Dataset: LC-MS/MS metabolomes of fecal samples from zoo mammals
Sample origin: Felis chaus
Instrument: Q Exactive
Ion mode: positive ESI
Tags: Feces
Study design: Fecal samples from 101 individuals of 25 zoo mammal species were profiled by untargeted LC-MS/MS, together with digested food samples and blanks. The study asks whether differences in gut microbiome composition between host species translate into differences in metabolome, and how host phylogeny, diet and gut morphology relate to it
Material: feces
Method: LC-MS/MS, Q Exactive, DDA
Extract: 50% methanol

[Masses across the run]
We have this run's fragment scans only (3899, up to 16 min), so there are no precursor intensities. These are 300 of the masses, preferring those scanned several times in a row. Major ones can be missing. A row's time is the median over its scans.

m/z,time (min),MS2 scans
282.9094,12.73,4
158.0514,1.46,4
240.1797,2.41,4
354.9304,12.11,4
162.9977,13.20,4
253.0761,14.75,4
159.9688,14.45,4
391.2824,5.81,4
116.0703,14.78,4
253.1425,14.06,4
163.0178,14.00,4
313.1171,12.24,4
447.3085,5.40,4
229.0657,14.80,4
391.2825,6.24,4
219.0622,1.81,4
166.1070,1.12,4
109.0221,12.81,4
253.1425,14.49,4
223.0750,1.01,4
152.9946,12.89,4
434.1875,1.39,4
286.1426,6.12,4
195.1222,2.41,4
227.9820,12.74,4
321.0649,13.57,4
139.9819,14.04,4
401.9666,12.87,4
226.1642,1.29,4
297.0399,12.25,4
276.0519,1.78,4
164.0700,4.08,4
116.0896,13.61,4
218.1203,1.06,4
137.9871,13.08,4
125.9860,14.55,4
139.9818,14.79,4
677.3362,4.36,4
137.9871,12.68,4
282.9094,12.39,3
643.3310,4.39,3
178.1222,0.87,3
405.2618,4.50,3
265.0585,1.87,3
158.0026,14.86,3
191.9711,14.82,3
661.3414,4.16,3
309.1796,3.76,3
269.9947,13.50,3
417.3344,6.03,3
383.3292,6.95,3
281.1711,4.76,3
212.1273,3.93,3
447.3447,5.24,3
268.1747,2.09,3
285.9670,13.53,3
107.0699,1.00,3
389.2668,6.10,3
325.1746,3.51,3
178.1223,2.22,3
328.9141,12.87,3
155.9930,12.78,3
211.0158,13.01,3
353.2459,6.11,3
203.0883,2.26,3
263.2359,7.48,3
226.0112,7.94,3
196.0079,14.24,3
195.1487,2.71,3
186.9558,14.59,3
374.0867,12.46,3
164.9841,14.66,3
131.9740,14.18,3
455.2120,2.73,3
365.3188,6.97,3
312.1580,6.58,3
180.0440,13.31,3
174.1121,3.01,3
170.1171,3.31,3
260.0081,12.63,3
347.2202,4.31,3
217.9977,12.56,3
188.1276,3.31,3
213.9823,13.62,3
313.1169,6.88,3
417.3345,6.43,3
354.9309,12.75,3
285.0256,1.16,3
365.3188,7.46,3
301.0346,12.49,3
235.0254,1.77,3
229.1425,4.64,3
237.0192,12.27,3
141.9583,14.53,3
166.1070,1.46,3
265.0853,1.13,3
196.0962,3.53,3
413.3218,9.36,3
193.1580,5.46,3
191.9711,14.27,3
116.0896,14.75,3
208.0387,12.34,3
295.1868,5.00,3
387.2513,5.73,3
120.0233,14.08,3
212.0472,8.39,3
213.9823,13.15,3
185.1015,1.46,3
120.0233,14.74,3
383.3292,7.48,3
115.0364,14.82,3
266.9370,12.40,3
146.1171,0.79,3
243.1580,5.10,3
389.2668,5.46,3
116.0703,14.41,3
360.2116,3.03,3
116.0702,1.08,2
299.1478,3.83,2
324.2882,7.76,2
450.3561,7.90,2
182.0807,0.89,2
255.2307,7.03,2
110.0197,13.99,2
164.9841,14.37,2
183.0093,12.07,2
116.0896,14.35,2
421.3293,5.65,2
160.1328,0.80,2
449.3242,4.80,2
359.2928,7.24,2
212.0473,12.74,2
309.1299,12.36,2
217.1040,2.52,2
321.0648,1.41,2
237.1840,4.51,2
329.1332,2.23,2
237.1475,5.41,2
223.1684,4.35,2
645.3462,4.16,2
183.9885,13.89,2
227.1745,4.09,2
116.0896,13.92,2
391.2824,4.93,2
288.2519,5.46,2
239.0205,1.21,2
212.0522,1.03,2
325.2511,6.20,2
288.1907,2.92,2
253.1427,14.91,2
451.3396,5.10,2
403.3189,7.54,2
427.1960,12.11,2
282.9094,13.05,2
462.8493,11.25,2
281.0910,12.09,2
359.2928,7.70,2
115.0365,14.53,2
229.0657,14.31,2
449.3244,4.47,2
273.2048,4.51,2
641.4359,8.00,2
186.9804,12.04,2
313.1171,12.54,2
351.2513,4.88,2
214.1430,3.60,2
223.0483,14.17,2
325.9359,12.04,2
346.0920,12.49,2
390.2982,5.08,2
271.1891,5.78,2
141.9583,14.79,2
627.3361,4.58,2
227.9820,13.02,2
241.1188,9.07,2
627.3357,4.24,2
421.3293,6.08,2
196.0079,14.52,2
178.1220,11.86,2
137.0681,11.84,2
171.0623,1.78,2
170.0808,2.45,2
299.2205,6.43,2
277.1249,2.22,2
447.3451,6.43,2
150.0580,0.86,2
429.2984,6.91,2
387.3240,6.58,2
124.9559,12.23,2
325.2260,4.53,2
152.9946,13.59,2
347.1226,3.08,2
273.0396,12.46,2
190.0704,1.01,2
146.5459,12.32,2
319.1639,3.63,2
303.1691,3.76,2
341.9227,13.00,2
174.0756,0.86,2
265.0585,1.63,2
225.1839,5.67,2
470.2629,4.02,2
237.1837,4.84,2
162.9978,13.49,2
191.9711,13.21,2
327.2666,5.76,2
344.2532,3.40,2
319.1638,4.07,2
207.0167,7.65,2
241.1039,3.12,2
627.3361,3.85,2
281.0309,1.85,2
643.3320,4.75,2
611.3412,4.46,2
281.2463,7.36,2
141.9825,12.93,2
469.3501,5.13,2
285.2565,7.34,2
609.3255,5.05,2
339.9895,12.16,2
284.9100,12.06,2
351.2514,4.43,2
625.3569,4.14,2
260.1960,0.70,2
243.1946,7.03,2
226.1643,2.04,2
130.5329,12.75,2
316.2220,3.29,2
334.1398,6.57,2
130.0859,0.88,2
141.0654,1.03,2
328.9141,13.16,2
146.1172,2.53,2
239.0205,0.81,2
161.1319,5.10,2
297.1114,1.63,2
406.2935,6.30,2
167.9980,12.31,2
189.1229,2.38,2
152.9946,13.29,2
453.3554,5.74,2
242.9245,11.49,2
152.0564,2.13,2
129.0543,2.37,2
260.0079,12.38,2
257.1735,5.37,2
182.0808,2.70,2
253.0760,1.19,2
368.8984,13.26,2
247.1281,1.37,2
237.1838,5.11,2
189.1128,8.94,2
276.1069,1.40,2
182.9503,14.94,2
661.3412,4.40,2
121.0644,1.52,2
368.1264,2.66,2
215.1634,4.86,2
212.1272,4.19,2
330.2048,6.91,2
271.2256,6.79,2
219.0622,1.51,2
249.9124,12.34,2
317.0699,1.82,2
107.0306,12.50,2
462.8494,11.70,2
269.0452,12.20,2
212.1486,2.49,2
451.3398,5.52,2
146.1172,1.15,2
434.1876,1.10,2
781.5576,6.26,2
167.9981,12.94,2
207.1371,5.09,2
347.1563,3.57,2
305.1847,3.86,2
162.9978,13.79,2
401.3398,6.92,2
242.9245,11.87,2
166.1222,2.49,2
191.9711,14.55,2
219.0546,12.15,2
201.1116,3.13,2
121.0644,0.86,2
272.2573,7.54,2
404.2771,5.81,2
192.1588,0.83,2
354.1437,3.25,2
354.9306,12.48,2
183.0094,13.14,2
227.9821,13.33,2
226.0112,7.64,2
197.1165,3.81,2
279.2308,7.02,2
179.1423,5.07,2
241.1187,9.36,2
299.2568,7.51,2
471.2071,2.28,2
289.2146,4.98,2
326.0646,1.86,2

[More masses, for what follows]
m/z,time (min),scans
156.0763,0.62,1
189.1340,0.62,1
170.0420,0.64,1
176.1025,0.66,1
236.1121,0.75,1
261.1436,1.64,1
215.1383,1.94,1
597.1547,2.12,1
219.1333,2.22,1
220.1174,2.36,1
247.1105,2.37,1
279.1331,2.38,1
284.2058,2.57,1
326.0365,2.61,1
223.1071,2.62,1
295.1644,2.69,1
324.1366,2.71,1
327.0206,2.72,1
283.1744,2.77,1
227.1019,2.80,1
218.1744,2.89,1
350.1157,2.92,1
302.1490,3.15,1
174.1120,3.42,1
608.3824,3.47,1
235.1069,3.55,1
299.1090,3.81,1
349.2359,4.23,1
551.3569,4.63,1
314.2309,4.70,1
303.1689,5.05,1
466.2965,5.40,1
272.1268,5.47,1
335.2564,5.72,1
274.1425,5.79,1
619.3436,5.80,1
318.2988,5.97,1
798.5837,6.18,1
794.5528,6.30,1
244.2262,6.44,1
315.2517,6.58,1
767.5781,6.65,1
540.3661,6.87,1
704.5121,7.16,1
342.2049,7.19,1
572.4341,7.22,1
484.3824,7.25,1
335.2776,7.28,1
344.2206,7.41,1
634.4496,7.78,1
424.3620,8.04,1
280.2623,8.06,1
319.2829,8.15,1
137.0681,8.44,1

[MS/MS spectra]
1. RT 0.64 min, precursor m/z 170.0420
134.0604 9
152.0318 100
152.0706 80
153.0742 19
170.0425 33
glutamic acid, NC(CCC(=O)O)C(=O)O; C5H9NO4, [M+Na]+. No standard was run.
Peaks:
  152.0318 C5H7NNaO3+ (H2O lost)
  170.0425 precursor
Possible structures for C5H9NO4 [M+Na]+ (probability):
  glutamic acid, NC(CCC(=O)O)C(=O)O 0.93
  not listed 0.07

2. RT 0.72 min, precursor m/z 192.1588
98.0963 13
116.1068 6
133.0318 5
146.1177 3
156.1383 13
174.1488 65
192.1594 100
[M+H]+, C9H21NO3, OC(C)CN(CC(C)O)CC(C)O, Triisopropanolamine [level 2] Regioisomers cannot be ruled out by MS2.
Peaks:
  98.0963 C6H12N+
  116.1068 C6H14NO+ (C3H8O2 lost)
  156.1383 C9H18NO+ (2 H2O lost)
  174.1488 C9H20NO2+ (H2O lost)
  192.1594 precursor

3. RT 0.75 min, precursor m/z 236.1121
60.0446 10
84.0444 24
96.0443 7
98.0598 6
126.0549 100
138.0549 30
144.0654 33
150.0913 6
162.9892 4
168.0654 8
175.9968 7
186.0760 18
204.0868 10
Likely Methyl 2-acetamido-2-deoxy-glucopyranoside, COC1OC(CO)C(O)C(O)C1NC(C)=O or a close isomer (C9H17NO6, [M+H]+).
Peaks:
  60.0446 C2H6NO+
  84.0444 C4H6NO+
  96.0443 C5H6NO+
  98.0598 C5H8NO+
  126.0549 C6H8NO2+
  138.0549 C7H8NO2+
  144.0654 C6H10NO3+ (C3H8O3 lost)
  168.0654 C8H10NO3+
  186.0760 C8H12NO4+
  204.0868 C8H14NO5+ (CH4O lost)
Possible structures for C9H17NO6 [M+H]+ (probability):
  Methyl 2-acetamido-2-deoxy-glucopyranoside, COC1OC(CO)C(O)C(O)C1NC(C)=O 0.29
  COC1OC(CO)C(O)C(NC(C)=O)C1O 0.04
  COC1OC(C(O)CO)C(O)C1NC(C)=O 0.03
  not listed 0.64

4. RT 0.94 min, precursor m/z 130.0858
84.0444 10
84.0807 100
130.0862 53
[M+H]+ of C6H11NO2; best candidate, uncertain: Pipecolic acid, O=C(O)C1CCCCN1.
Peaks:
  84.0444 C4H6NO+ (C2H6O lost)
  84.0807 C5H10N+ (CH2O2 lost)
  130.0862 precursor
Possible structures for C6H11NO2 [M+H]+ (probability):
  Pipecolic acid, O=C(O)C1CCCCN1 0.69
  not listed 0.31

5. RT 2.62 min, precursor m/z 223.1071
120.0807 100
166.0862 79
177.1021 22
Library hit: Glycyl-L-phenylalanine; C11H14N2O3; [M+H]+; NCC(=O)NC(Cc1ccccc1)C(=O)O. Stereochemistry is not determined.
Peaks:
  120.0807 C8H10N+ phenylalanine immonium
  166.0862 C9H12NO2+ (piece *NC(Cc1ccccc1)C(=O)O)
  177.1021 C10H13N2O+ (CH2O2 lost)

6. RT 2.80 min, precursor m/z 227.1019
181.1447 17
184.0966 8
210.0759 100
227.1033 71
[M+H]+ of C10H14N2O4; best candidate, uncertain: Porphobilinogen, NCc1[nH]cc(CCC(=O)O)c1CC(=O)O.
Peaks:
  184.0966 C9H14NO3+ (HNCO lost)
  210.0759 C10H12NO4+ (NH3 lost)
  227.1033 precursor
Possible structures for C10H14N2O4 [M+H]+ (probability):
  Porphobilinogen, NCc1[nH]cc(CCC(=O)O)c1CC(=O)O 0.65
  5-amino-2-(furan-2-ylmethylamino)-5-oxopentanoic acid, NC(=O)CCC(NCc1ccco1)C(=O)O 0.03
  not listed 0.32

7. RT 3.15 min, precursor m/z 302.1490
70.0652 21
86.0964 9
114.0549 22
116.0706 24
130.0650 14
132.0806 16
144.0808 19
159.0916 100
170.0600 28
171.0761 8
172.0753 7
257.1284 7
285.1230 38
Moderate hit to trp-pro, NC(Cc1c[nH]c2ccccc12)C(=O)N1CCCC1C(=O)O; C16H19N3O3 as [M+H]+. The formula is firmer than the structure.
Peaks:
  132.0806 C9H10N+
  144.0808 C10H10N+
  159.0916 C10H11N2+
  170.0600 C11H8NO+
  257.1284 C15H17N2O2+ (CH3NO lost)
  285.1230 C16H17N2O3+ (NH3 lost)

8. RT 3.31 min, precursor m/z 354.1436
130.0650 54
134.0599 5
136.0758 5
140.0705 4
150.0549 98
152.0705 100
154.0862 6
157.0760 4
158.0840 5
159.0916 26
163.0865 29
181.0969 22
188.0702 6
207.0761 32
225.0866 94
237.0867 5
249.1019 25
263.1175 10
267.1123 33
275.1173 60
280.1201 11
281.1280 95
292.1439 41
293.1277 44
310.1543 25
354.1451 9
Tentatively Cc1ncc(CO)c(C2NC(C(=O)O)Cc3c2[nH]c2ccccc32)c1O or a related isomer (C19H19N3O4, [M+H]+).
Peaks:
  130.0650 C9H8N+
  134.0599 C8H8NO+
  136.0758 C8H10NO+
  140.0705 C7H10NO2+
  150.0549 C8H8NO2+
  152.0705 C8H10NO2+
  154.0862 C8H12NO2+
  157.0760 C10H9N2+
  159.0916 C10H11N2+
  163.0865 C9H11N2O+
  181.0969 C9H13N2O2+
  188.0702 C11H10NO2+
  207.0761 C10H11N2O3+
  225.0866 C10H13N2O4+
  237.0867 C11H13N2O4+
  249.1019 C16H13N2O+
  263.1175 C17H15N2O+ (C2H5NO3 lost)
  267.1123 C16H15N2O2+ (C3H5NO2 lost)
  275.1173 C18H15N2O+ (CH5NO3 lost)
  280.1201 C17H16N2O2+•
  281.1280 C17H17N2O2+ (C2H3NO2 lost)
  292.1439 C18H18N3O+ (CH2O3 lost)
  293.1277 C18H17N2O2+ (CH3NO2 lost)
  310.1543 C18H20N3O2+ (CO2 lost)
  354.1451 precursor
Possible structures for C19H19N3O4 [M+H]+ (probability):
  Cc1ncc(CO)c(C2NC(C(=O)O)Cc3c2[nH]c2ccccc32)c1O 0.40
  Cc1ncc(CO)c(C=NC(Cc2c[nH]c3ccccc23)C(=O)O)c1O 0.05
  O=C(O)C1=CC(=CC=NC(Cc2c[nH]c3ccccc23)C(=O)O)CCN1 0.04
  not listed 0.51

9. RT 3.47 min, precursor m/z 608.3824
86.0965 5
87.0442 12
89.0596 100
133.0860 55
HO-PEG13-OH, OCCOCCOCCOCCOCCOCCOCCOCCOCCOCCOCCOCCOCCO; C26H54O14, [M+NH4]+. No standard was run. Class: Organooxygen compounds.
Peaks:
  87.0442 C4H7O2+
  89.0596 C4H9O2+ (piece *CCOCCO)
  133.0860 C6H13O3+ (piece *CCOCCOCCO)
Possible structures for C26H54O14 [M+NH4]+ (probability):
  HO-PEG13-OH, OCCOCCOCCOCCOCCOCCOCCOCCOCCOCCOCCOCCOCCO 0.96
  not listed 0.04

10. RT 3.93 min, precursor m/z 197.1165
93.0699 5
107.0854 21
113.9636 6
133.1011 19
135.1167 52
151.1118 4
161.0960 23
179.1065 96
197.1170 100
[M+H]+ of Loliolide (C11H16O3); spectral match. CC1(C)CC(O)CC2(C)OC(=O)C=C12.
Peaks:
  93.0699 C7H9+
  107.0854 C8H11+ (C3H6O3 lost)
  133.1011 C10H13+ (CH2O2 + H2O lost)
  135.1167 C10H15+ (CH2O3 lost)
  151.1118 C10H15O+ (CH2O2 lost)
  161.0960 C11H13O+ (2 H2O lost)
  179.1065 C11H15O2+ (H2O lost)
  197.1170 precursor

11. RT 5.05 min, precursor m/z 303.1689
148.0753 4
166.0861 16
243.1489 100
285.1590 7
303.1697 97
Tentatively CCC1=C(C)C(=O)NC1=Cc1[nH]c(C)c(CCC(=O)O)c1C or a related isomer (C17H22N2O3, [M+H]+).
Peaks:
  148.0753 C9H10NO+
  166.0861 C9H12NO2+
  243.1489 C15H19N2O+ (C2H4O2 lost)
  285.1590 C17H21N2O2+ (H2O lost)
  303.1697 precursor
Possible structures for C17H22N2O3 [M+H]+ (probability):
  CCC1=C(C)C(=O)NC1=Cc1[nH]c(C)c(CCC(=O)O)c1C 0.29
  CCC1=C(CC)C(=Cc2[nH]cc(CCC(=O)O)c2C)NC1=O 0.05
  CCC1=C(C)C(=O)NC1=Cc1cc(C)c(CCCC(=O)O)[nH]1 0.04
  not listed 0.62

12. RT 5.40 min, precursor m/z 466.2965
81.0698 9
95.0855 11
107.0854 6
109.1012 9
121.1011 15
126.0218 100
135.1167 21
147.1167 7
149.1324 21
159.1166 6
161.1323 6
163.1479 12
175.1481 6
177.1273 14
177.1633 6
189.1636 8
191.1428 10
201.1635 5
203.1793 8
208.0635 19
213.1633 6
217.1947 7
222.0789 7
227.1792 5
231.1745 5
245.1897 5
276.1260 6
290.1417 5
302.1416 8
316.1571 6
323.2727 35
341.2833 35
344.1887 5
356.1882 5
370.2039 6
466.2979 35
[M+H-H2O]+, C26H45NO5S, CC(CCC(=O)NCCS(=O)(=O)O)C1CCC2C3CCC4CC(O)CCC4(C)C3CCC12C, Taurolithocholic acid [level 2] Alternative with the same formula: CC(CCC(=O)NCCS(=O)(=O)O)C1CCC2C3CCC4CCCCC4(C)C3CC(O)C12C.
Peaks:
  81.0698 C6H9+
  95.0855 C7H11+
  107.0854 C8H11+
  109.1012 C8H13+
  121.1011 C9H13+
  126.0218 C2H8NO3S+
  135.1167 C10H15+
  147.1167 C11H15+
  149.1324 C11H17+
  159.1166 C12H15+
  161.1323 C12H17+
  163.1479 C12H19+
  175.1481 C13H19+
  177.1273 C12H17O+
  177.1633 C13H21+
  189.1636 C14H21+
  191.1428 C13H19O+
  201.1635 C15H21+
  203.1793 C15H23+
  208.0635 C7H14NO4S+
  213.1633 C16H21+
  217.1947 C16H25+
  222.0789 C8H16NO4S+
  227.1792 C17H23+
  231.1745 C16H23O+
  245.1897 C17H25O+
  276.1260 C12H22NO4S+
  290.1417 C13H24NO4S+
  302.1416 C14H24NO4S+
  316.1571 C15H26NO4S+
  323.2727 C24H35+
  341.2833 C24H37O+
  370.2039 C19H32NO4S+ (C7H12 lost)
  466.2979 precursor

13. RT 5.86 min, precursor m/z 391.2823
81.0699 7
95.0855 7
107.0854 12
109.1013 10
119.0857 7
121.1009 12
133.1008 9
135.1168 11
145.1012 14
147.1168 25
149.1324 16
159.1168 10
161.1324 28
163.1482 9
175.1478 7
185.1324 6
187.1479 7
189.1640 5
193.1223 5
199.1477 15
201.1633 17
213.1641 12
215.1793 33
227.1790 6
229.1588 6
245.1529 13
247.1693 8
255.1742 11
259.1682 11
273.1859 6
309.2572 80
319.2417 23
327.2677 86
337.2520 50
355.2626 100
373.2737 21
C24H38O4, seen as [M+H]+. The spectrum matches 12-Ketolithocholic acid, CC(CCC(=O)O)C1CCC2C3CCC4CC(O)CCC4(C)C3CC(=O)C12C (MSI level 2). No standard was run, so an isomer is possible.
Peaks:
  95.0855 C7H11+
  107.0854 C8H11+
  109.1013 C8H13+
  119.0857 C9H11+
  121.1009 C9H13+
  133.1008 C10H13+
  135.1168 C10H15+
  145.1012 C11H13+
  147.1168 C11H15+
  149.1324 C11H17+
  159.1168 C12H15+
  161.1324 C12H17+
  163.1482 C12H19+
  175.1478 C13H19+
  185.1324 C14H17+
  187.1479 C14H19+
  189.1640 C14H21+
  199.1477 C15H19+
  201.1633 C15H21+
  213.1641 C16H21+
  215.1793 C16H23+
  227.1790 C17H23+
  229.1588 C16H21O+
  245.1529 C16H21O2+
  247.1693 C16H23O2+
  259.1682 C17H23O2+
  309.2572 C23H33+
  319.2417 C24H31+
  327.2677 C23H35O+ (CH2O2 + H2O lost)
  337.2520 C24H33O+ (3 H2O lost)
  355.2626 C24H35O2+ (2 H2O lost)
  373.2737 C24H37O3+ (H2O lost)

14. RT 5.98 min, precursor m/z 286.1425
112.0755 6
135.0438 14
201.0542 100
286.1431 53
Level 2: Piperine | C17H19NO3 | [M+H]+ | O=C(C=CC=Cc1ccc2c(c1)OCO2)N1CCCCC1.
Peaks:
  112.0755 C6H10NO+ (piece *C(=O)N1CCCCC1)
  135.0438 C8H7O2+
  201.0542 C12H9O3+ (piece *C(=O)C=CC=Cc1ccc2c(c1)OCO2)
  286.1431 precursor

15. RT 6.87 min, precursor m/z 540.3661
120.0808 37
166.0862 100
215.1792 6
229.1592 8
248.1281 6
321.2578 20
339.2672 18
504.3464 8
[M+H]+ of C33H49NO5: Phenylalanine conjugated chenodeoxycholic acid, CC(CCC(=O)NC(Cc1ccccc1)C(=O)O)C1CCC2C3C(O)CC4CC(O)CCC4(C)C3CCC12C, or an isomer much like it.
Peaks:
  120.0808 C8H10N+
  166.0862 C9H12NO2+
  215.1792 C16H23+
  229.1592 C16H21O+
  248.1281 C14H18NO3+
  321.2578 C24H33+
  339.2672 C24H35O+
  504.3464 C33H46NO3+ (2 H2O lost)

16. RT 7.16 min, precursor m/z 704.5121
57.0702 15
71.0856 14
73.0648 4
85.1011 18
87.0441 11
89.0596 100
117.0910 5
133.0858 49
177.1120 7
Tentatively CCCCCCCCCCOCCOCCOCCOCCOCCOCCOCCOCCOCCOCCOCCOCCO or a related isomer (C34H70O13, [M+NH4]+). Class: Organooxygen compounds.
Peaks:
  57.0702 C4H9+
  71.0856 C5H11+
  73.0648 C4H9O+
  85.1011 C6H13+
  87.0441 C4H7O2+
  89.0596 C4H9O2+
  117.0910 C6H13O2+
  133.0858 C6H13O3+
  177.1120 C8H17O4+

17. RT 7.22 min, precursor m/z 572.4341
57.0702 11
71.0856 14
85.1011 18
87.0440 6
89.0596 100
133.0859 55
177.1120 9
Tentatively CCCCCCCCCCOCCOCCOCCOCCOCCOCCOCCOCCOCCO or a related isomer (C28H58O10, [M+NH4]+).
Peaks:
  57.0702 C4H9+
  71.0856 C5H11+
  85.1011 C6H13+
  87.0440 C4H7O2+
  89.0596 C4H9O2+
  133.0859 C6H13O3+
  177.1120 C8H17O4+

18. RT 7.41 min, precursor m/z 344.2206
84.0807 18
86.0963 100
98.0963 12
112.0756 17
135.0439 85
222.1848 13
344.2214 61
Level 2: Piperolein B | C21H29NO3 | [M+H]+ | O=C(CCCCCCC=Cc1ccc2c(c1)OCO2)N1CCCCC1.
Peaks:
  84.0807 C5H10N+ tetrahydropyridinium (piperidine type)
  86.0963 C5H12N+ (piece *N1CCCCC1)
  98.0963 C6H12N+
  112.0756 C6H10NO+ (piece *C(=O)N1CCCCC1)
  135.0439 C8H7O2+
  222.1848 C14H24NO+ (piece *C=CCCCCCCC(=O)N1CCCCC1)
  344.2214 precursor

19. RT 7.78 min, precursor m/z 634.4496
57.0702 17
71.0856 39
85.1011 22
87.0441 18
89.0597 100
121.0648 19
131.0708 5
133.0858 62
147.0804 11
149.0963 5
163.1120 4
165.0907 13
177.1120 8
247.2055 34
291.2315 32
C33H60O10, seen as [M+NH4]+. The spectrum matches Nonoxynol-9, CCCCCCCCCc1ccc(OCCOCCOCCOCCOCCOCCOCCOCCOCCO)cc1 (MSI level 2).
Peaks:
  57.0702 C4H9+ (piece *CCCC)
  71.0856 C5H11+ (piece *CCCCC)
  85.1011 C6H13+ (piece *CCCCCC)
  87.0441 C4H7O2+
  89.0597 C4H9O2+ (piece *CCOCCO)
  121.0648 C8H9O+
  131.0708 C6H11O3+
  133.0858 C6H13O3+ (piece *CCOCCOCCO)
  147.0804 C10H11O+
  149.0963 C10H13O+
  163.1120 C11H15O+
  165.0907 C10H13O2+
  177.1120 C8H17O4+ (piece *CCOCCOCCOCCO)
  247.2055 C17H27O+ (piece *CCOc1ccc(CCCCCCCCC)cc1)
  291.2315 C19H31O2+ (piece *CCOCCOc1ccc(CCCCCCCCC)cc1)

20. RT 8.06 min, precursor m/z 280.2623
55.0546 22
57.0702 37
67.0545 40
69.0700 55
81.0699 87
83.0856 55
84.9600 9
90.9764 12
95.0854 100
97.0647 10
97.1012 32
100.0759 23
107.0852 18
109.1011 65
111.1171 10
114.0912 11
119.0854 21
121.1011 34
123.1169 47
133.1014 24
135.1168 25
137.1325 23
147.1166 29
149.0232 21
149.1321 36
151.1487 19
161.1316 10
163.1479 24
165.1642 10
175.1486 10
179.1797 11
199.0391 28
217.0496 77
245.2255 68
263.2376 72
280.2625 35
Tentatively the lipid FA 18:2 amide (C18H33NO, [M+H]+). This scan alone may not settle the call.
Peaks:
  55.0546 C4H7+
  57.0702 C4H9+
  67.0545 C5H7+
  69.0700 C5H9+
  81.0699 C6H9+
  83.0856 C6H11+
  95.0854 C7H11+
  97.0647 C6H9O+
  97.1012 C7H13+
  100.0759 C5H10NO+
  107.0852 C8H11+
  109.1011 C8H13+
  111.1171 C8H15+
  114.0912 C6H12NO+
  119.0854 C9H11+
  121.1011 C9H13+
  123.1169 C9H15+
  133.1014 C10H13+
  135.1168 C10H15+
  137.1325 C10H17+
  147.1166 C11H15+
  149.1321 C11H17+
  151.1487 C11H19+
  163.1479 C12H19+
  165.1642 C12H21+
  179.1797 C13H23+
  245.2255 C18H29+ (H2O + NH3 lost)
  263.2376 C18H31O+ (NH3 lost)
  280.2625 precursor

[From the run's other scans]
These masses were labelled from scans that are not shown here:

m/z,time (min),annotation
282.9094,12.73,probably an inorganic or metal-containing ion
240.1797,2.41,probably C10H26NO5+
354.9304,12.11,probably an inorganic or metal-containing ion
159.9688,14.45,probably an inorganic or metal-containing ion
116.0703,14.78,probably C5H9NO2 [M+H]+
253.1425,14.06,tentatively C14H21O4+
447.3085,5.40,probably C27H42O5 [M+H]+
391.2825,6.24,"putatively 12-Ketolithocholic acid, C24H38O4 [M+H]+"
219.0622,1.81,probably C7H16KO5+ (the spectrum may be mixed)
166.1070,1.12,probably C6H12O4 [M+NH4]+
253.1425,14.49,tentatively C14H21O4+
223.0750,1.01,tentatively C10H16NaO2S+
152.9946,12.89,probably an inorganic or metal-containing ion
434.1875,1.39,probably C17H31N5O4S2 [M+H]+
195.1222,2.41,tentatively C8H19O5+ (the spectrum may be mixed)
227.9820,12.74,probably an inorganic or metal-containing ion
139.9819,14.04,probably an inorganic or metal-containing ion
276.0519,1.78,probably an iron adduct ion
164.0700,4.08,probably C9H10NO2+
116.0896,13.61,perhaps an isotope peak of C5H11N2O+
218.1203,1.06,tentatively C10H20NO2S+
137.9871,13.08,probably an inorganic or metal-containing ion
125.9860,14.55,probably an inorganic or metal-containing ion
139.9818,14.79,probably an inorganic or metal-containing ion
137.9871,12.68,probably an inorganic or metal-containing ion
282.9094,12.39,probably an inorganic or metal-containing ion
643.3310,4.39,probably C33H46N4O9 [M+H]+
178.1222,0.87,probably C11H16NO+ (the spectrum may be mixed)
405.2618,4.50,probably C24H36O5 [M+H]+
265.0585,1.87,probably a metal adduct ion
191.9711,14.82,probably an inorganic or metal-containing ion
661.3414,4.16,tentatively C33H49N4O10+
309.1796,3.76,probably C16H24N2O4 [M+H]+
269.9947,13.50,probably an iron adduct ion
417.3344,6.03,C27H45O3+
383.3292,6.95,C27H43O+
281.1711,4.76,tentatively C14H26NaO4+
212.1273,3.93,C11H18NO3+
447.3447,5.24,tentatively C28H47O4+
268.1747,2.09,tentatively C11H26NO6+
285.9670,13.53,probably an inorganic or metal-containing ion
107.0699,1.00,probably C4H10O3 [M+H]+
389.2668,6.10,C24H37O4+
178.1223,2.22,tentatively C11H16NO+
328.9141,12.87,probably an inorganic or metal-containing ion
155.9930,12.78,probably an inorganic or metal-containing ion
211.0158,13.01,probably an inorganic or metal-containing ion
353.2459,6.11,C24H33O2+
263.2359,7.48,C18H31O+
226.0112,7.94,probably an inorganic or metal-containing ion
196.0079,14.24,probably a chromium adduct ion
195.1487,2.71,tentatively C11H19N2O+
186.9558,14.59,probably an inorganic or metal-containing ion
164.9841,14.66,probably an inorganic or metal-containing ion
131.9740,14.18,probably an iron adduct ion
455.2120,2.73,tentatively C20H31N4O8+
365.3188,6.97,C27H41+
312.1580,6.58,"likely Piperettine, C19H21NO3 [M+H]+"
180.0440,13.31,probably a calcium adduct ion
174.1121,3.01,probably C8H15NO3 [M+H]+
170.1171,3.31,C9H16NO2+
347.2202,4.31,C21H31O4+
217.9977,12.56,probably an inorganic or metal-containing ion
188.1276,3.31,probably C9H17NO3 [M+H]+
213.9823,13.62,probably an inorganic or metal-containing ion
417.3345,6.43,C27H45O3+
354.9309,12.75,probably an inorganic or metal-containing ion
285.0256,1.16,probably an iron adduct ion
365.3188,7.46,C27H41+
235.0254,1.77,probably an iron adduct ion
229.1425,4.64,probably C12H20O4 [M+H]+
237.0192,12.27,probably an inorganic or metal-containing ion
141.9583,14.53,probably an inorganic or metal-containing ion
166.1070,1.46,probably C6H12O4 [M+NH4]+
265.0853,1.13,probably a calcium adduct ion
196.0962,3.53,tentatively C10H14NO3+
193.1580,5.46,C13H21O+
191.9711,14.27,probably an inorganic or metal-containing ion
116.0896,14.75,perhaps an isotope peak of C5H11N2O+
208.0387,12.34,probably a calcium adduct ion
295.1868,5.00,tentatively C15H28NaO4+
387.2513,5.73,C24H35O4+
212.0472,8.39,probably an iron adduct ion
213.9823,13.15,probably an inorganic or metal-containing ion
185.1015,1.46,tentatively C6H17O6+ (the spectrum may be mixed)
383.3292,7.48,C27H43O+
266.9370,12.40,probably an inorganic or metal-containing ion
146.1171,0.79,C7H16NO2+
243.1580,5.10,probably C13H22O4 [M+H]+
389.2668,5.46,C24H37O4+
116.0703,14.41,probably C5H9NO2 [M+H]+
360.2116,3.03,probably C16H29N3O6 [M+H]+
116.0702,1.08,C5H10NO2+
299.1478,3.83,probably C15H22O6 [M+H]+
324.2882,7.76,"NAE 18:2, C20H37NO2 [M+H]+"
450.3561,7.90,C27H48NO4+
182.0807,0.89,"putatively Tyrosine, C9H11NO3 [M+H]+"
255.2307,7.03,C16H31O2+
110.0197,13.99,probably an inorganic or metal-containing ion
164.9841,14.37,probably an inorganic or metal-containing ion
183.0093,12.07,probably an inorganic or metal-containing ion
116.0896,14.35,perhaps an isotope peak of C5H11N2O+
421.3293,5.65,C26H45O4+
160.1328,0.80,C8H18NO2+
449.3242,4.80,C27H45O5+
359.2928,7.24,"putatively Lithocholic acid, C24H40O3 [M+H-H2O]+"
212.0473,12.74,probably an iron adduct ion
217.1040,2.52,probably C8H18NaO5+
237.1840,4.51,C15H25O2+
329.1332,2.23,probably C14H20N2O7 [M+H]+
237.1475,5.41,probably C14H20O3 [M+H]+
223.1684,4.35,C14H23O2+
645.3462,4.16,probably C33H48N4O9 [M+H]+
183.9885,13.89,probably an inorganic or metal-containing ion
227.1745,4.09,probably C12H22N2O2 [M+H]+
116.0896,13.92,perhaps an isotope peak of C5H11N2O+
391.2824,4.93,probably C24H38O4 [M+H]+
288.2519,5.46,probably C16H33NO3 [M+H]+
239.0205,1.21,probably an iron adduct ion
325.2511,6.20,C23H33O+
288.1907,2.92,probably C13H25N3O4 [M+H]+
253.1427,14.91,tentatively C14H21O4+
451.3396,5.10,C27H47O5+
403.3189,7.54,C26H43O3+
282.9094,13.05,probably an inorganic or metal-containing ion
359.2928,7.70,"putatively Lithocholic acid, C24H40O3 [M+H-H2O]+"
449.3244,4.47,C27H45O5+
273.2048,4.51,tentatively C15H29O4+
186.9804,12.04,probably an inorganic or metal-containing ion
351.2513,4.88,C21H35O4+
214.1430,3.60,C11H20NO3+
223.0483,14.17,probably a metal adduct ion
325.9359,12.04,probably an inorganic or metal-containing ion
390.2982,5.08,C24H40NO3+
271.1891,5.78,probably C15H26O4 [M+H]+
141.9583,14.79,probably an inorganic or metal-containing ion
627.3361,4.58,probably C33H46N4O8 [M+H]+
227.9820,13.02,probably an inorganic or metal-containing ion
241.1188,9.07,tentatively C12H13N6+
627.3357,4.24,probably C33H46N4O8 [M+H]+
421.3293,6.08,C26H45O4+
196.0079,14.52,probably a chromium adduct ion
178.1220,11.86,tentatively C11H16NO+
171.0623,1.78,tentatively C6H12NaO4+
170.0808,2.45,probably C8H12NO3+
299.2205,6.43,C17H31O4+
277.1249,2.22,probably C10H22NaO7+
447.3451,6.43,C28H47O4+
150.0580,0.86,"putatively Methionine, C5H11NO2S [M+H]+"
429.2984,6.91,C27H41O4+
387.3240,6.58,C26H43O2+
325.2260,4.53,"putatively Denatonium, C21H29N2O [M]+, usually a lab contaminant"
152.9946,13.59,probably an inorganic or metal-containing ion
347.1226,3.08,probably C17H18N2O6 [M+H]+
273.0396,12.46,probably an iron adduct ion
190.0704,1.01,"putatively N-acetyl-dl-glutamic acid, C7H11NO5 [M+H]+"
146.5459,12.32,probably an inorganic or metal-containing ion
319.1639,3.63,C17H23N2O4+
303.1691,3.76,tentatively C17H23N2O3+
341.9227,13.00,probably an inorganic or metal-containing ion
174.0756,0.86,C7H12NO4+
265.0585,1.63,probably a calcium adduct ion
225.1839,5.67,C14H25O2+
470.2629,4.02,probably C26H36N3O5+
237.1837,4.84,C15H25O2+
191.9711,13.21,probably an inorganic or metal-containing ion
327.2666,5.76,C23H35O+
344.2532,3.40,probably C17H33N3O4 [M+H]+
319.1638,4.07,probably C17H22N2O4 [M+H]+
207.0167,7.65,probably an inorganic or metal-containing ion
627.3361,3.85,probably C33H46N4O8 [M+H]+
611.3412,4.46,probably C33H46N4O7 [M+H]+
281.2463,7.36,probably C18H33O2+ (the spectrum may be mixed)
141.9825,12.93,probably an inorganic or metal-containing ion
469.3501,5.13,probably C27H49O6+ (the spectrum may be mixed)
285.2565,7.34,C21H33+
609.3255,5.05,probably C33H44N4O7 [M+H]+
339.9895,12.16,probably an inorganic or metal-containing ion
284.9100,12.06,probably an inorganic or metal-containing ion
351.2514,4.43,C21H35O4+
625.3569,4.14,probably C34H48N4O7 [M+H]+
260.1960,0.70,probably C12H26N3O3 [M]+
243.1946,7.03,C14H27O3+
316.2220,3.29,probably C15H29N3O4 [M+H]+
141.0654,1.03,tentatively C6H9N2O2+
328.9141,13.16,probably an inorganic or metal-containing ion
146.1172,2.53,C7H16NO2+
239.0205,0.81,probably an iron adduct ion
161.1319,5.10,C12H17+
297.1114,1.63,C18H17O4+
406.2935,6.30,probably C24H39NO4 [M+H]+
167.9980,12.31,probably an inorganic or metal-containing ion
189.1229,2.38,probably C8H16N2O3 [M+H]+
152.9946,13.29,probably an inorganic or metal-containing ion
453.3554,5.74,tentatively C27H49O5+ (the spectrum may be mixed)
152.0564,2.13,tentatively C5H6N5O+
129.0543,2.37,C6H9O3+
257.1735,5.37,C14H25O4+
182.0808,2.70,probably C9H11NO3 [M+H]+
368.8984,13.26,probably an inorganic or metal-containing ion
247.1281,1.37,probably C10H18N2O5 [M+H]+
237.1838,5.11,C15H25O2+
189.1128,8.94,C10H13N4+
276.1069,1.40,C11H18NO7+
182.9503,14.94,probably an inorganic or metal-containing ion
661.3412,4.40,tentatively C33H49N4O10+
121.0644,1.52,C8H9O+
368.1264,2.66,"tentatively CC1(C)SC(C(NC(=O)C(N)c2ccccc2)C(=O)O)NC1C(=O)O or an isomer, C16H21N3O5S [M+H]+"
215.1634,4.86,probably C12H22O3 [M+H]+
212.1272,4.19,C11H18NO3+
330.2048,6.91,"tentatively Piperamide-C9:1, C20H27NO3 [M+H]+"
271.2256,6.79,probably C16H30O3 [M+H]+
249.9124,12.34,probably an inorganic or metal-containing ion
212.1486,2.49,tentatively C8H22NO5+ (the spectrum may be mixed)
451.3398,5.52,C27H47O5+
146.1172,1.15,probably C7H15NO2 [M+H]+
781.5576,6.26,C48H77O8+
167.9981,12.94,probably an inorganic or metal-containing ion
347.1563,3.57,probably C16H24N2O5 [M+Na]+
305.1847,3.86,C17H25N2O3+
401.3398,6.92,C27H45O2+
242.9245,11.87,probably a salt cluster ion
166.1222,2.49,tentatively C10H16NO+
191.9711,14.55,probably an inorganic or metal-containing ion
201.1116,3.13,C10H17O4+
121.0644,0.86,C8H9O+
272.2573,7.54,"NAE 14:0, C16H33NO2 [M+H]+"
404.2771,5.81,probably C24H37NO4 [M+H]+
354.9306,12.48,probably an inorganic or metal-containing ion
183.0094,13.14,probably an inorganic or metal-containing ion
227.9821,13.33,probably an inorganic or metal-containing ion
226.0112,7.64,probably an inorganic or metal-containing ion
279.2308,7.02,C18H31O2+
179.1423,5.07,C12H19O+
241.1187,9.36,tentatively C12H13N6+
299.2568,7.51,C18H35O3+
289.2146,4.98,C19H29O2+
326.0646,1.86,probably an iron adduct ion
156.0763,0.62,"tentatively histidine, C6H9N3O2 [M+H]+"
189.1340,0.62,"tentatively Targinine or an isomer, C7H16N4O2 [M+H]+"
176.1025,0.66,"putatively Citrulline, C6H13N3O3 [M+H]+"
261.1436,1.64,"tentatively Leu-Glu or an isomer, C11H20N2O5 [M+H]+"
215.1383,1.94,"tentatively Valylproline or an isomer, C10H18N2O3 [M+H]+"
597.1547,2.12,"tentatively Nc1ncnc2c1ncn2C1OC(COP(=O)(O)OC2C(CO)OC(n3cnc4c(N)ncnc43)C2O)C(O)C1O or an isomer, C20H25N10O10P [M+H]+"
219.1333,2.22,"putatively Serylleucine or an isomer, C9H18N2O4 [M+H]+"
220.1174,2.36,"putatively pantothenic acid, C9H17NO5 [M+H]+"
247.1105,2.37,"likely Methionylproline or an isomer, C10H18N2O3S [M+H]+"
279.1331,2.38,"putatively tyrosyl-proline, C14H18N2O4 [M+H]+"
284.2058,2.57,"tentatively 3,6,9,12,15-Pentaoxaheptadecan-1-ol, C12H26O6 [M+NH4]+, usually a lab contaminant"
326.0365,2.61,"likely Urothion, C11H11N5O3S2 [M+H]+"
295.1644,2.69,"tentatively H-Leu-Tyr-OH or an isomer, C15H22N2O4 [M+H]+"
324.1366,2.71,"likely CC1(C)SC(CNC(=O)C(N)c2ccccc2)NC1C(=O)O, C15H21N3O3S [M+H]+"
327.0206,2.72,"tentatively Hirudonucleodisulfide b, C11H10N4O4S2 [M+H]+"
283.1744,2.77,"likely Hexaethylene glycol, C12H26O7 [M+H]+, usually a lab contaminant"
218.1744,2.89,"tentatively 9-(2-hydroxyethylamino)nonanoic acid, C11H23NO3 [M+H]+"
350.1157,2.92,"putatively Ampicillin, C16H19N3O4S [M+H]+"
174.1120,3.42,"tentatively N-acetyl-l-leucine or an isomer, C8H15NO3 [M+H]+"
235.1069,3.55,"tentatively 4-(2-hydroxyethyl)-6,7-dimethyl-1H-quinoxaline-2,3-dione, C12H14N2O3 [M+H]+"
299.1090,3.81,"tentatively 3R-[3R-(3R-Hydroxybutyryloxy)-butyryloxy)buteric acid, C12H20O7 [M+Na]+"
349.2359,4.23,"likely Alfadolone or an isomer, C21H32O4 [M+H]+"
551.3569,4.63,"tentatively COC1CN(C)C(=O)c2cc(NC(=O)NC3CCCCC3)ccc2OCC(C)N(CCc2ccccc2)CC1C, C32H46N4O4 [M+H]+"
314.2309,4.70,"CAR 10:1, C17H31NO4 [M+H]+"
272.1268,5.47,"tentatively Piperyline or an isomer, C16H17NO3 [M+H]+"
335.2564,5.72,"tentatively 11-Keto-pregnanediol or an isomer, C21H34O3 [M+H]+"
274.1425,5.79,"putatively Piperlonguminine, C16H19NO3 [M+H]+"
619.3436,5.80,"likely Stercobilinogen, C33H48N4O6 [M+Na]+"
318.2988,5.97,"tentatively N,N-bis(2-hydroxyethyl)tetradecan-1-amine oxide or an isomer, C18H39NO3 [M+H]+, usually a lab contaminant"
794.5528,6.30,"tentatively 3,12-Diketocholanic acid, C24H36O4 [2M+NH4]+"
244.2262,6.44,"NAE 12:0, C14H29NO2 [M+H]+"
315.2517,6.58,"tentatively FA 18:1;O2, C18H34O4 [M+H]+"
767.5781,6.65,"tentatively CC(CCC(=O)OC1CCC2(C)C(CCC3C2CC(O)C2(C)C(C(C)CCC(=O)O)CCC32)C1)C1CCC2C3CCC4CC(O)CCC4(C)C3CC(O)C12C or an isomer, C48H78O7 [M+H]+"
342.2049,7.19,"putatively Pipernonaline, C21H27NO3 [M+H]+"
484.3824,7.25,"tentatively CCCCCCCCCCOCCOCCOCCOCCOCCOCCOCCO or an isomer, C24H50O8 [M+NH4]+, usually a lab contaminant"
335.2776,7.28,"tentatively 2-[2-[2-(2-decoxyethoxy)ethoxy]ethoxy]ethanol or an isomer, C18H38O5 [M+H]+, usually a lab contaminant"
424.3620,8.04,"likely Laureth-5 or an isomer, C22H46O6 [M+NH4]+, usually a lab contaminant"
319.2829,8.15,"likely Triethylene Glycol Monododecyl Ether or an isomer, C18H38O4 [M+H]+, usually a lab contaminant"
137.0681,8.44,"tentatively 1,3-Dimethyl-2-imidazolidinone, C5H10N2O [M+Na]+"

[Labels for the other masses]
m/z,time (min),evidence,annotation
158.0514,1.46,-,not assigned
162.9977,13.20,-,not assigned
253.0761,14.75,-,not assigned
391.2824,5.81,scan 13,"putatively 12-Ketolithocholic acid, C24H38O4 [M+H]+"
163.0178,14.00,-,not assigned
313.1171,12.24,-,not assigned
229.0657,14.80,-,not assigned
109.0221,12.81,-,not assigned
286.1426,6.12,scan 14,"putatively Piperine, C17H19NO3 [M+H]+"
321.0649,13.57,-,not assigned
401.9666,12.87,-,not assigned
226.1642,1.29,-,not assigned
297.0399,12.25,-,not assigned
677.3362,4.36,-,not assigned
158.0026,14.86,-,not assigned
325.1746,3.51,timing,probably [M+H]+ of the molecule that gives 347.1563 (C16H24N2O5)
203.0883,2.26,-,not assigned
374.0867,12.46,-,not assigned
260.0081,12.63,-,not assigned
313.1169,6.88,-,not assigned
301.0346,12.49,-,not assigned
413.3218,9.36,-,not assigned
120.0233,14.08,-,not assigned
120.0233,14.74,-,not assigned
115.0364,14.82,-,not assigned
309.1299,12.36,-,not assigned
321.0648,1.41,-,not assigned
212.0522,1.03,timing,probably [M+Na]+ of the molecule that gives 190.0704 (putatively N-acetyl-dl-glutamic acid)
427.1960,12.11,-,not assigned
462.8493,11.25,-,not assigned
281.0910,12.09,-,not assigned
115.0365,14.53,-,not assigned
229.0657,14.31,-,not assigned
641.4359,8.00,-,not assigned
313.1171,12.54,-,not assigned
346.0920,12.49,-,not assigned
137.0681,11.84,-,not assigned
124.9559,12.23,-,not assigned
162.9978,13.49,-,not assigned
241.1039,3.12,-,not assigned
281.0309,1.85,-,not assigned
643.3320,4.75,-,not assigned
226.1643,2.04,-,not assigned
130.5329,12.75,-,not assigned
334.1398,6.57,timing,probably [M+Na]+ of the molecule that gives 312.1580 (likely Piperettine)
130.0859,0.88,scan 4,"tentatively Pipecolic acid, C6H11NO2 [M+H]+"
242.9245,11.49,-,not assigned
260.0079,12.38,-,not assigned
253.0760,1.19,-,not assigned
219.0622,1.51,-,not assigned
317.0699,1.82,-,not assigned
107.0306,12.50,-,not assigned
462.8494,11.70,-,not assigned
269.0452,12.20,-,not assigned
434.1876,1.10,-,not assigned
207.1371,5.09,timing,probably [M+H-2H2O]+ of the molecule that gives 243.1580 (C13H22O4)
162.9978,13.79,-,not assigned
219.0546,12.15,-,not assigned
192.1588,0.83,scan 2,"putatively Triisopropanolamine, C9H21NO3 [M+H]+, usually a lab contaminant"
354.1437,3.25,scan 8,"tentatively Cc1ncc(CO)c(C2NC(C(=O)O)Cc3c2[nH]c2ccccc32)c1O or an isomer, C19H19N3O4 [M+H]+"
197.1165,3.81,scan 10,"putatively Loliolide, C11H16O3 [M+H]+"
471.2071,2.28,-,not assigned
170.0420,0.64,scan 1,"glutamic acid, C5H9NO4 [M+Na]+"
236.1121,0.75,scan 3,"likely Methyl 2-acetamido-2-deoxy-glucopyranoside or an isomer, C9H17NO6 [M+H]+"
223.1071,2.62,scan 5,"putatively Glycyl-L-phenylalanine, C11H14N2O3 [M+H]+"
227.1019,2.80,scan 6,"tentatively Porphobilinogen, C10H14N2O4 [M+H]+"
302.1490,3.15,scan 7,"tentatively trp-pro or an isomer, C16H19N3O3 [M+H]+"
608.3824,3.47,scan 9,"HO-PEG13-OH, C26H54O14 [M+NH4]+, usually a lab contaminant"
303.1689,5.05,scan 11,"tentatively CCC1=C(C)C(=O)NC1=Cc1[nH]c(C)c(CCC(=O)O)c1C or an isomer, C17H22N2O3 [M+H]+"
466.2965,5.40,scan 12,"putatively Taurolithocholic acid or an isomer, C26H45NO5S [M+H-H2O]+"
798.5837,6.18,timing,probably [2M+NH4]+ of the molecule that gives 391.2825 (putatively 12-Ketolithocholic acid)
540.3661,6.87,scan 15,"Phenylalanine conjugated chenodeoxycholic acid or an isomer, C33H49NO5 [M+H]+"
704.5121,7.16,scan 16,"tentatively CCCCCCCCCCOCCOCCOCCOCCOCCOCCOCCOCCOCCOCCOCCOCCO or an isomer, C34H70O13 [M+NH4]+, usually a lab contaminant"
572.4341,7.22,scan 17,"tentatively CCCCCCCCCCOCCOCCOCCOCCOCCOCCOCCOCCOCCO or an isomer, C28H58O10 [M+NH4]+, usually a lab contaminant"
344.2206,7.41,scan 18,"putatively Piperolein B, C21H29NO3 [M+H]+"
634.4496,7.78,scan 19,"putatively Nonoxynol-9, C33H60O10 [M+NH4]+, usually a lab contaminant"
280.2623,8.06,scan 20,"tentatively FA 18:2 amide, C18H33NO [M+H]+"

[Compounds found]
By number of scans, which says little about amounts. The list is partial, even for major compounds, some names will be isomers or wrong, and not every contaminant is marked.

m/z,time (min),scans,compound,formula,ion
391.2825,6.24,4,putatively 12-Ketolithocholic acid,C24H38O4,[M+H]+
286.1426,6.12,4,putatively Piperine,C17H19NO3,[M+H]+
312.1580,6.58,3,likely Piperettine,C19H21NO3,[M+H]+
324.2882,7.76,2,NAE 18:2,C20H37NO2,[M+H]+
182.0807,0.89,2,putatively Tyrosine,C9H11NO3,[M+H]+
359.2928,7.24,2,putatively Lithocholic acid,C24H40O3,[M+H-H2O]+
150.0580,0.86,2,putatively Methionine,C5H11NO2S,[M+H]+
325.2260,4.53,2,"putatively Denatonium, usually a lab contaminant",C21H29N2O,[M]+
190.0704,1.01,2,putatively N-acetyl-dl-glutamic acid,C7H11NO5,[M+H]+
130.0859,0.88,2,tentatively Pipecolic acid,C6H11NO2,[M+H]+
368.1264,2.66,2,tentatively CC1(C)SC(C(NC(=O)C(N)c2ccccc2)C(=O)O)NC1C(=O)O or an isomer,C16H21N3O5S,[M+H]+
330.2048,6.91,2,tentatively Piperamide-C9:1,C20H27NO3,[M+H]+
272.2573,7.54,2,NAE 14:0,C16H33NO2,[M+H]+
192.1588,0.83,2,"putatively Triisopropanolamine, usually a lab contaminant",C9H21NO3,[M+H]+
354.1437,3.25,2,tentatively Cc1ncc(CO)c(C2NC(C(=O)O)Cc3c2[nH]c2ccccc32)c1O or an isomer,C19H19N3O4,[M+H]+
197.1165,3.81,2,putatively Loliolide,C11H16O3,[M+H]+
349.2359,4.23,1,likely Alfadolone or an isomer,C21H32O4,[M+H]+
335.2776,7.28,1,"tentatively 2-[2-[2-(2-decoxyethoxy)ethoxy]ethoxy]ethanol or an isomer, usually a lab contaminant",C18H38O5,[M+H]+
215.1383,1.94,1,tentatively Valylproline or an isomer,C10H18N2O3,[M+H]+
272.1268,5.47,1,tentatively Piperyline or an isomer,C16H17NO3,[M+H]+
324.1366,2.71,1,likely CC1(C)SC(CNC(=O)C(N)c2ccccc2)NC1C(=O)O,C15H21N3O3S,[M+H]+
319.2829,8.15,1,"likely Triethylene Glycol Monododecyl Ether or an isomer, usually a lab contaminant",C18H38O4,[M+H]+
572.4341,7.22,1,"tentatively CCCCCCCCCCOCCOCCOCCOCCOCCOCCOCCOCCOCCO or an isomer, usually a lab contaminant",C28H58O10,[M+NH4]+
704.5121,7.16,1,"tentatively CCCCCCCCCCOCCOCCOCCOCCOCCOCCOCCOCCOCCOCCOCCOCCO or an isomer, usually a lab contaminant",C34H70O13,[M+NH4]+
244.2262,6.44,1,NAE 12:0,C14H29NO2,[M+H]+
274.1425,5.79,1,putatively Piperlonguminine,C16H19NO3,[M+H]+
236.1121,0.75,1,likely Methyl 2-acetamido-2-deoxy-glucopyranoside or an isomer,C9H17NO6,[M+H]+
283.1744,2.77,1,"likely Hexaethylene glycol, usually a lab contaminant",C12H26O7,[M+H]+
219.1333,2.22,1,putatively Serylleucine or an isomer,C9H18N2O4,[M+H]+
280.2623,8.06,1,tentatively FA 18:2 amide,C18H33NO,[M+H]+
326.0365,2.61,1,likely Urothion,C11H11N5O3S2,[M+H]+
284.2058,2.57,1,"tentatively 3,6,9,12,15-Pentaoxaheptadecan-1-ol, usually a lab contaminant",C12H26O6,[M+NH4]+
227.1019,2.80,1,tentatively Porphobilinogen,C10H14N2O4,[M+H]+
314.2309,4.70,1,CAR 10:1,C17H31NO4,[M+H]+
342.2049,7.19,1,putatively Pipernonaline,C21H27NO3,[M+H]+
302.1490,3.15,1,tentatively trp-pro or an isomer,C16H19N3O3,[M+H]+
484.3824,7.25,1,"tentatively CCCCCCCCCCOCCOCCOCCOCCOCCOCCOCCO or an isomer, usually a lab contaminant",C24H50O8,[M+NH4]+
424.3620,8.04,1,"likely Laureth-5 or an isomer, usually a lab contaminant",C22H46O6,[M+NH4]+
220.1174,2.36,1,putatively pantothenic acid,C9H17NO5,[M+H]+
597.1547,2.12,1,tentatively Nc1ncnc2c1ncn2C1OC(COP(=O)(O)OC2C(CO)OC(n3cnc4c(N)ncnc43)C2O)C(O)C1O or an isomer,C20H25N10O10P,[M+H]+
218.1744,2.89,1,tentatively 9-(2-hydroxyethylamino)nonanoic acid,C11H23NO3,[M+H]+
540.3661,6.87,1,Phenylalanine conjugated chenodeoxycholic acid or an isomer,C33H49NO5,[M+H]+
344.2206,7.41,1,putatively Piperolein B,C21H29NO3,[M+H]+
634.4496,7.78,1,"putatively Nonoxynol-9, usually a lab contaminant",C33H60O10,[M+NH4]+
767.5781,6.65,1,tentatively CC(CCC(=O)OC1CCC2(C)C(CCC3C2CC(O)C2(C)C(C(C)CCC(=O)O)CCC32)C1)C1CCC2C3CCC4CC(O)CCC4(C)C3CC(O)C12C or an isomer,C48H78O7,[M+H]+
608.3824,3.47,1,"HO-PEG13-OH, usually a lab contaminant",C26H54O14,[M+NH4]+
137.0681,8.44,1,"tentatively 1,3-Dimethyl-2-imidazolidinone",C5H10N2O,[M+Na]+
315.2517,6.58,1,tentatively FA 18:1;O2,C18H34O4,[M+H]+
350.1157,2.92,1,putatively Ampicillin,C16H19N3O4S,[M+H]+
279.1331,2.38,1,putatively tyrosyl-proline,C14H18N2O4,[M+H]+
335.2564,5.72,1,tentatively 11-Keto-pregnanediol or an isomer,C21H34O3,[M+H]+
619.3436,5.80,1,likely Stercobilinogen,C33H48N4O6,[M+Na]+
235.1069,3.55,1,"tentatively 4-(2-hydroxyethyl)-6,7-dimethyl-1H-quinoxaline-2,3-dione",C12H14N2O3,[M+H]+
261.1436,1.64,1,tentatively Leu-Glu or an isomer,C11H20N2O5,[M+H]+
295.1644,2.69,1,tentatively H-Leu-Tyr-OH or an isomer,C15H22N2O4,[M+H]+
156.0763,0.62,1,tentatively histidine,C6H9N3O2,[M+H]+
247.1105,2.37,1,likely Methionylproline or an isomer,C10H18N2O3S,[M+H]+
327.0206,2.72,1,tentatively Hirudonucleodisulfide b,C11H10N4O4S2,[M+H]+
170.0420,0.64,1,glutamic acid,C5H9NO4,[M+Na]+
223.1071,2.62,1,putatively Glycyl-L-phenylalanine,C11H14N2O3,[M+H]+
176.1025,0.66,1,putatively Citrulline,C6H13N3O3,[M+H]+
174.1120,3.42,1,tentatively N-acetyl-l-leucine or an isomer,C8H15NO3,[M+H]+
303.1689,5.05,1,tentatively CCC1=C(C)C(=O)NC1=Cc1[nH]c(C)c(CCC(=O)O)c1C or an isomer,C17H22N2O3,[M+H]+
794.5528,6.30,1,"tentatively 3,12-Diketocholanic acid",C24H36O4,[2M+NH4]+
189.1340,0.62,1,tentatively Targinine or an isomer,C7H16N4O2,[M+H]+
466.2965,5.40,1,putatively Taurolithocholic acid or an isomer,C26H45NO5S,[M+H-H2O]+
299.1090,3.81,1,tentatively 3R-[3R-(3R-Hydroxybutyryloxy)-butyryloxy)buteric acid,C12H20O7,[M+Na]+
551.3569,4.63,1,tentatively COC1CN(C)C(=O)c2cc(NC(=O)NC3CCCCC3)ccc2OCC(C)N(CCc2ccccc2)CC1C,C32H46N4O4,[M+H]+
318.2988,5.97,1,"tentatively N,N-bis(2-hydroxyethyl)tetradecan-1-amine oxide or an isomer, usually a lab contaminant",C18H39NO3,[M+H]+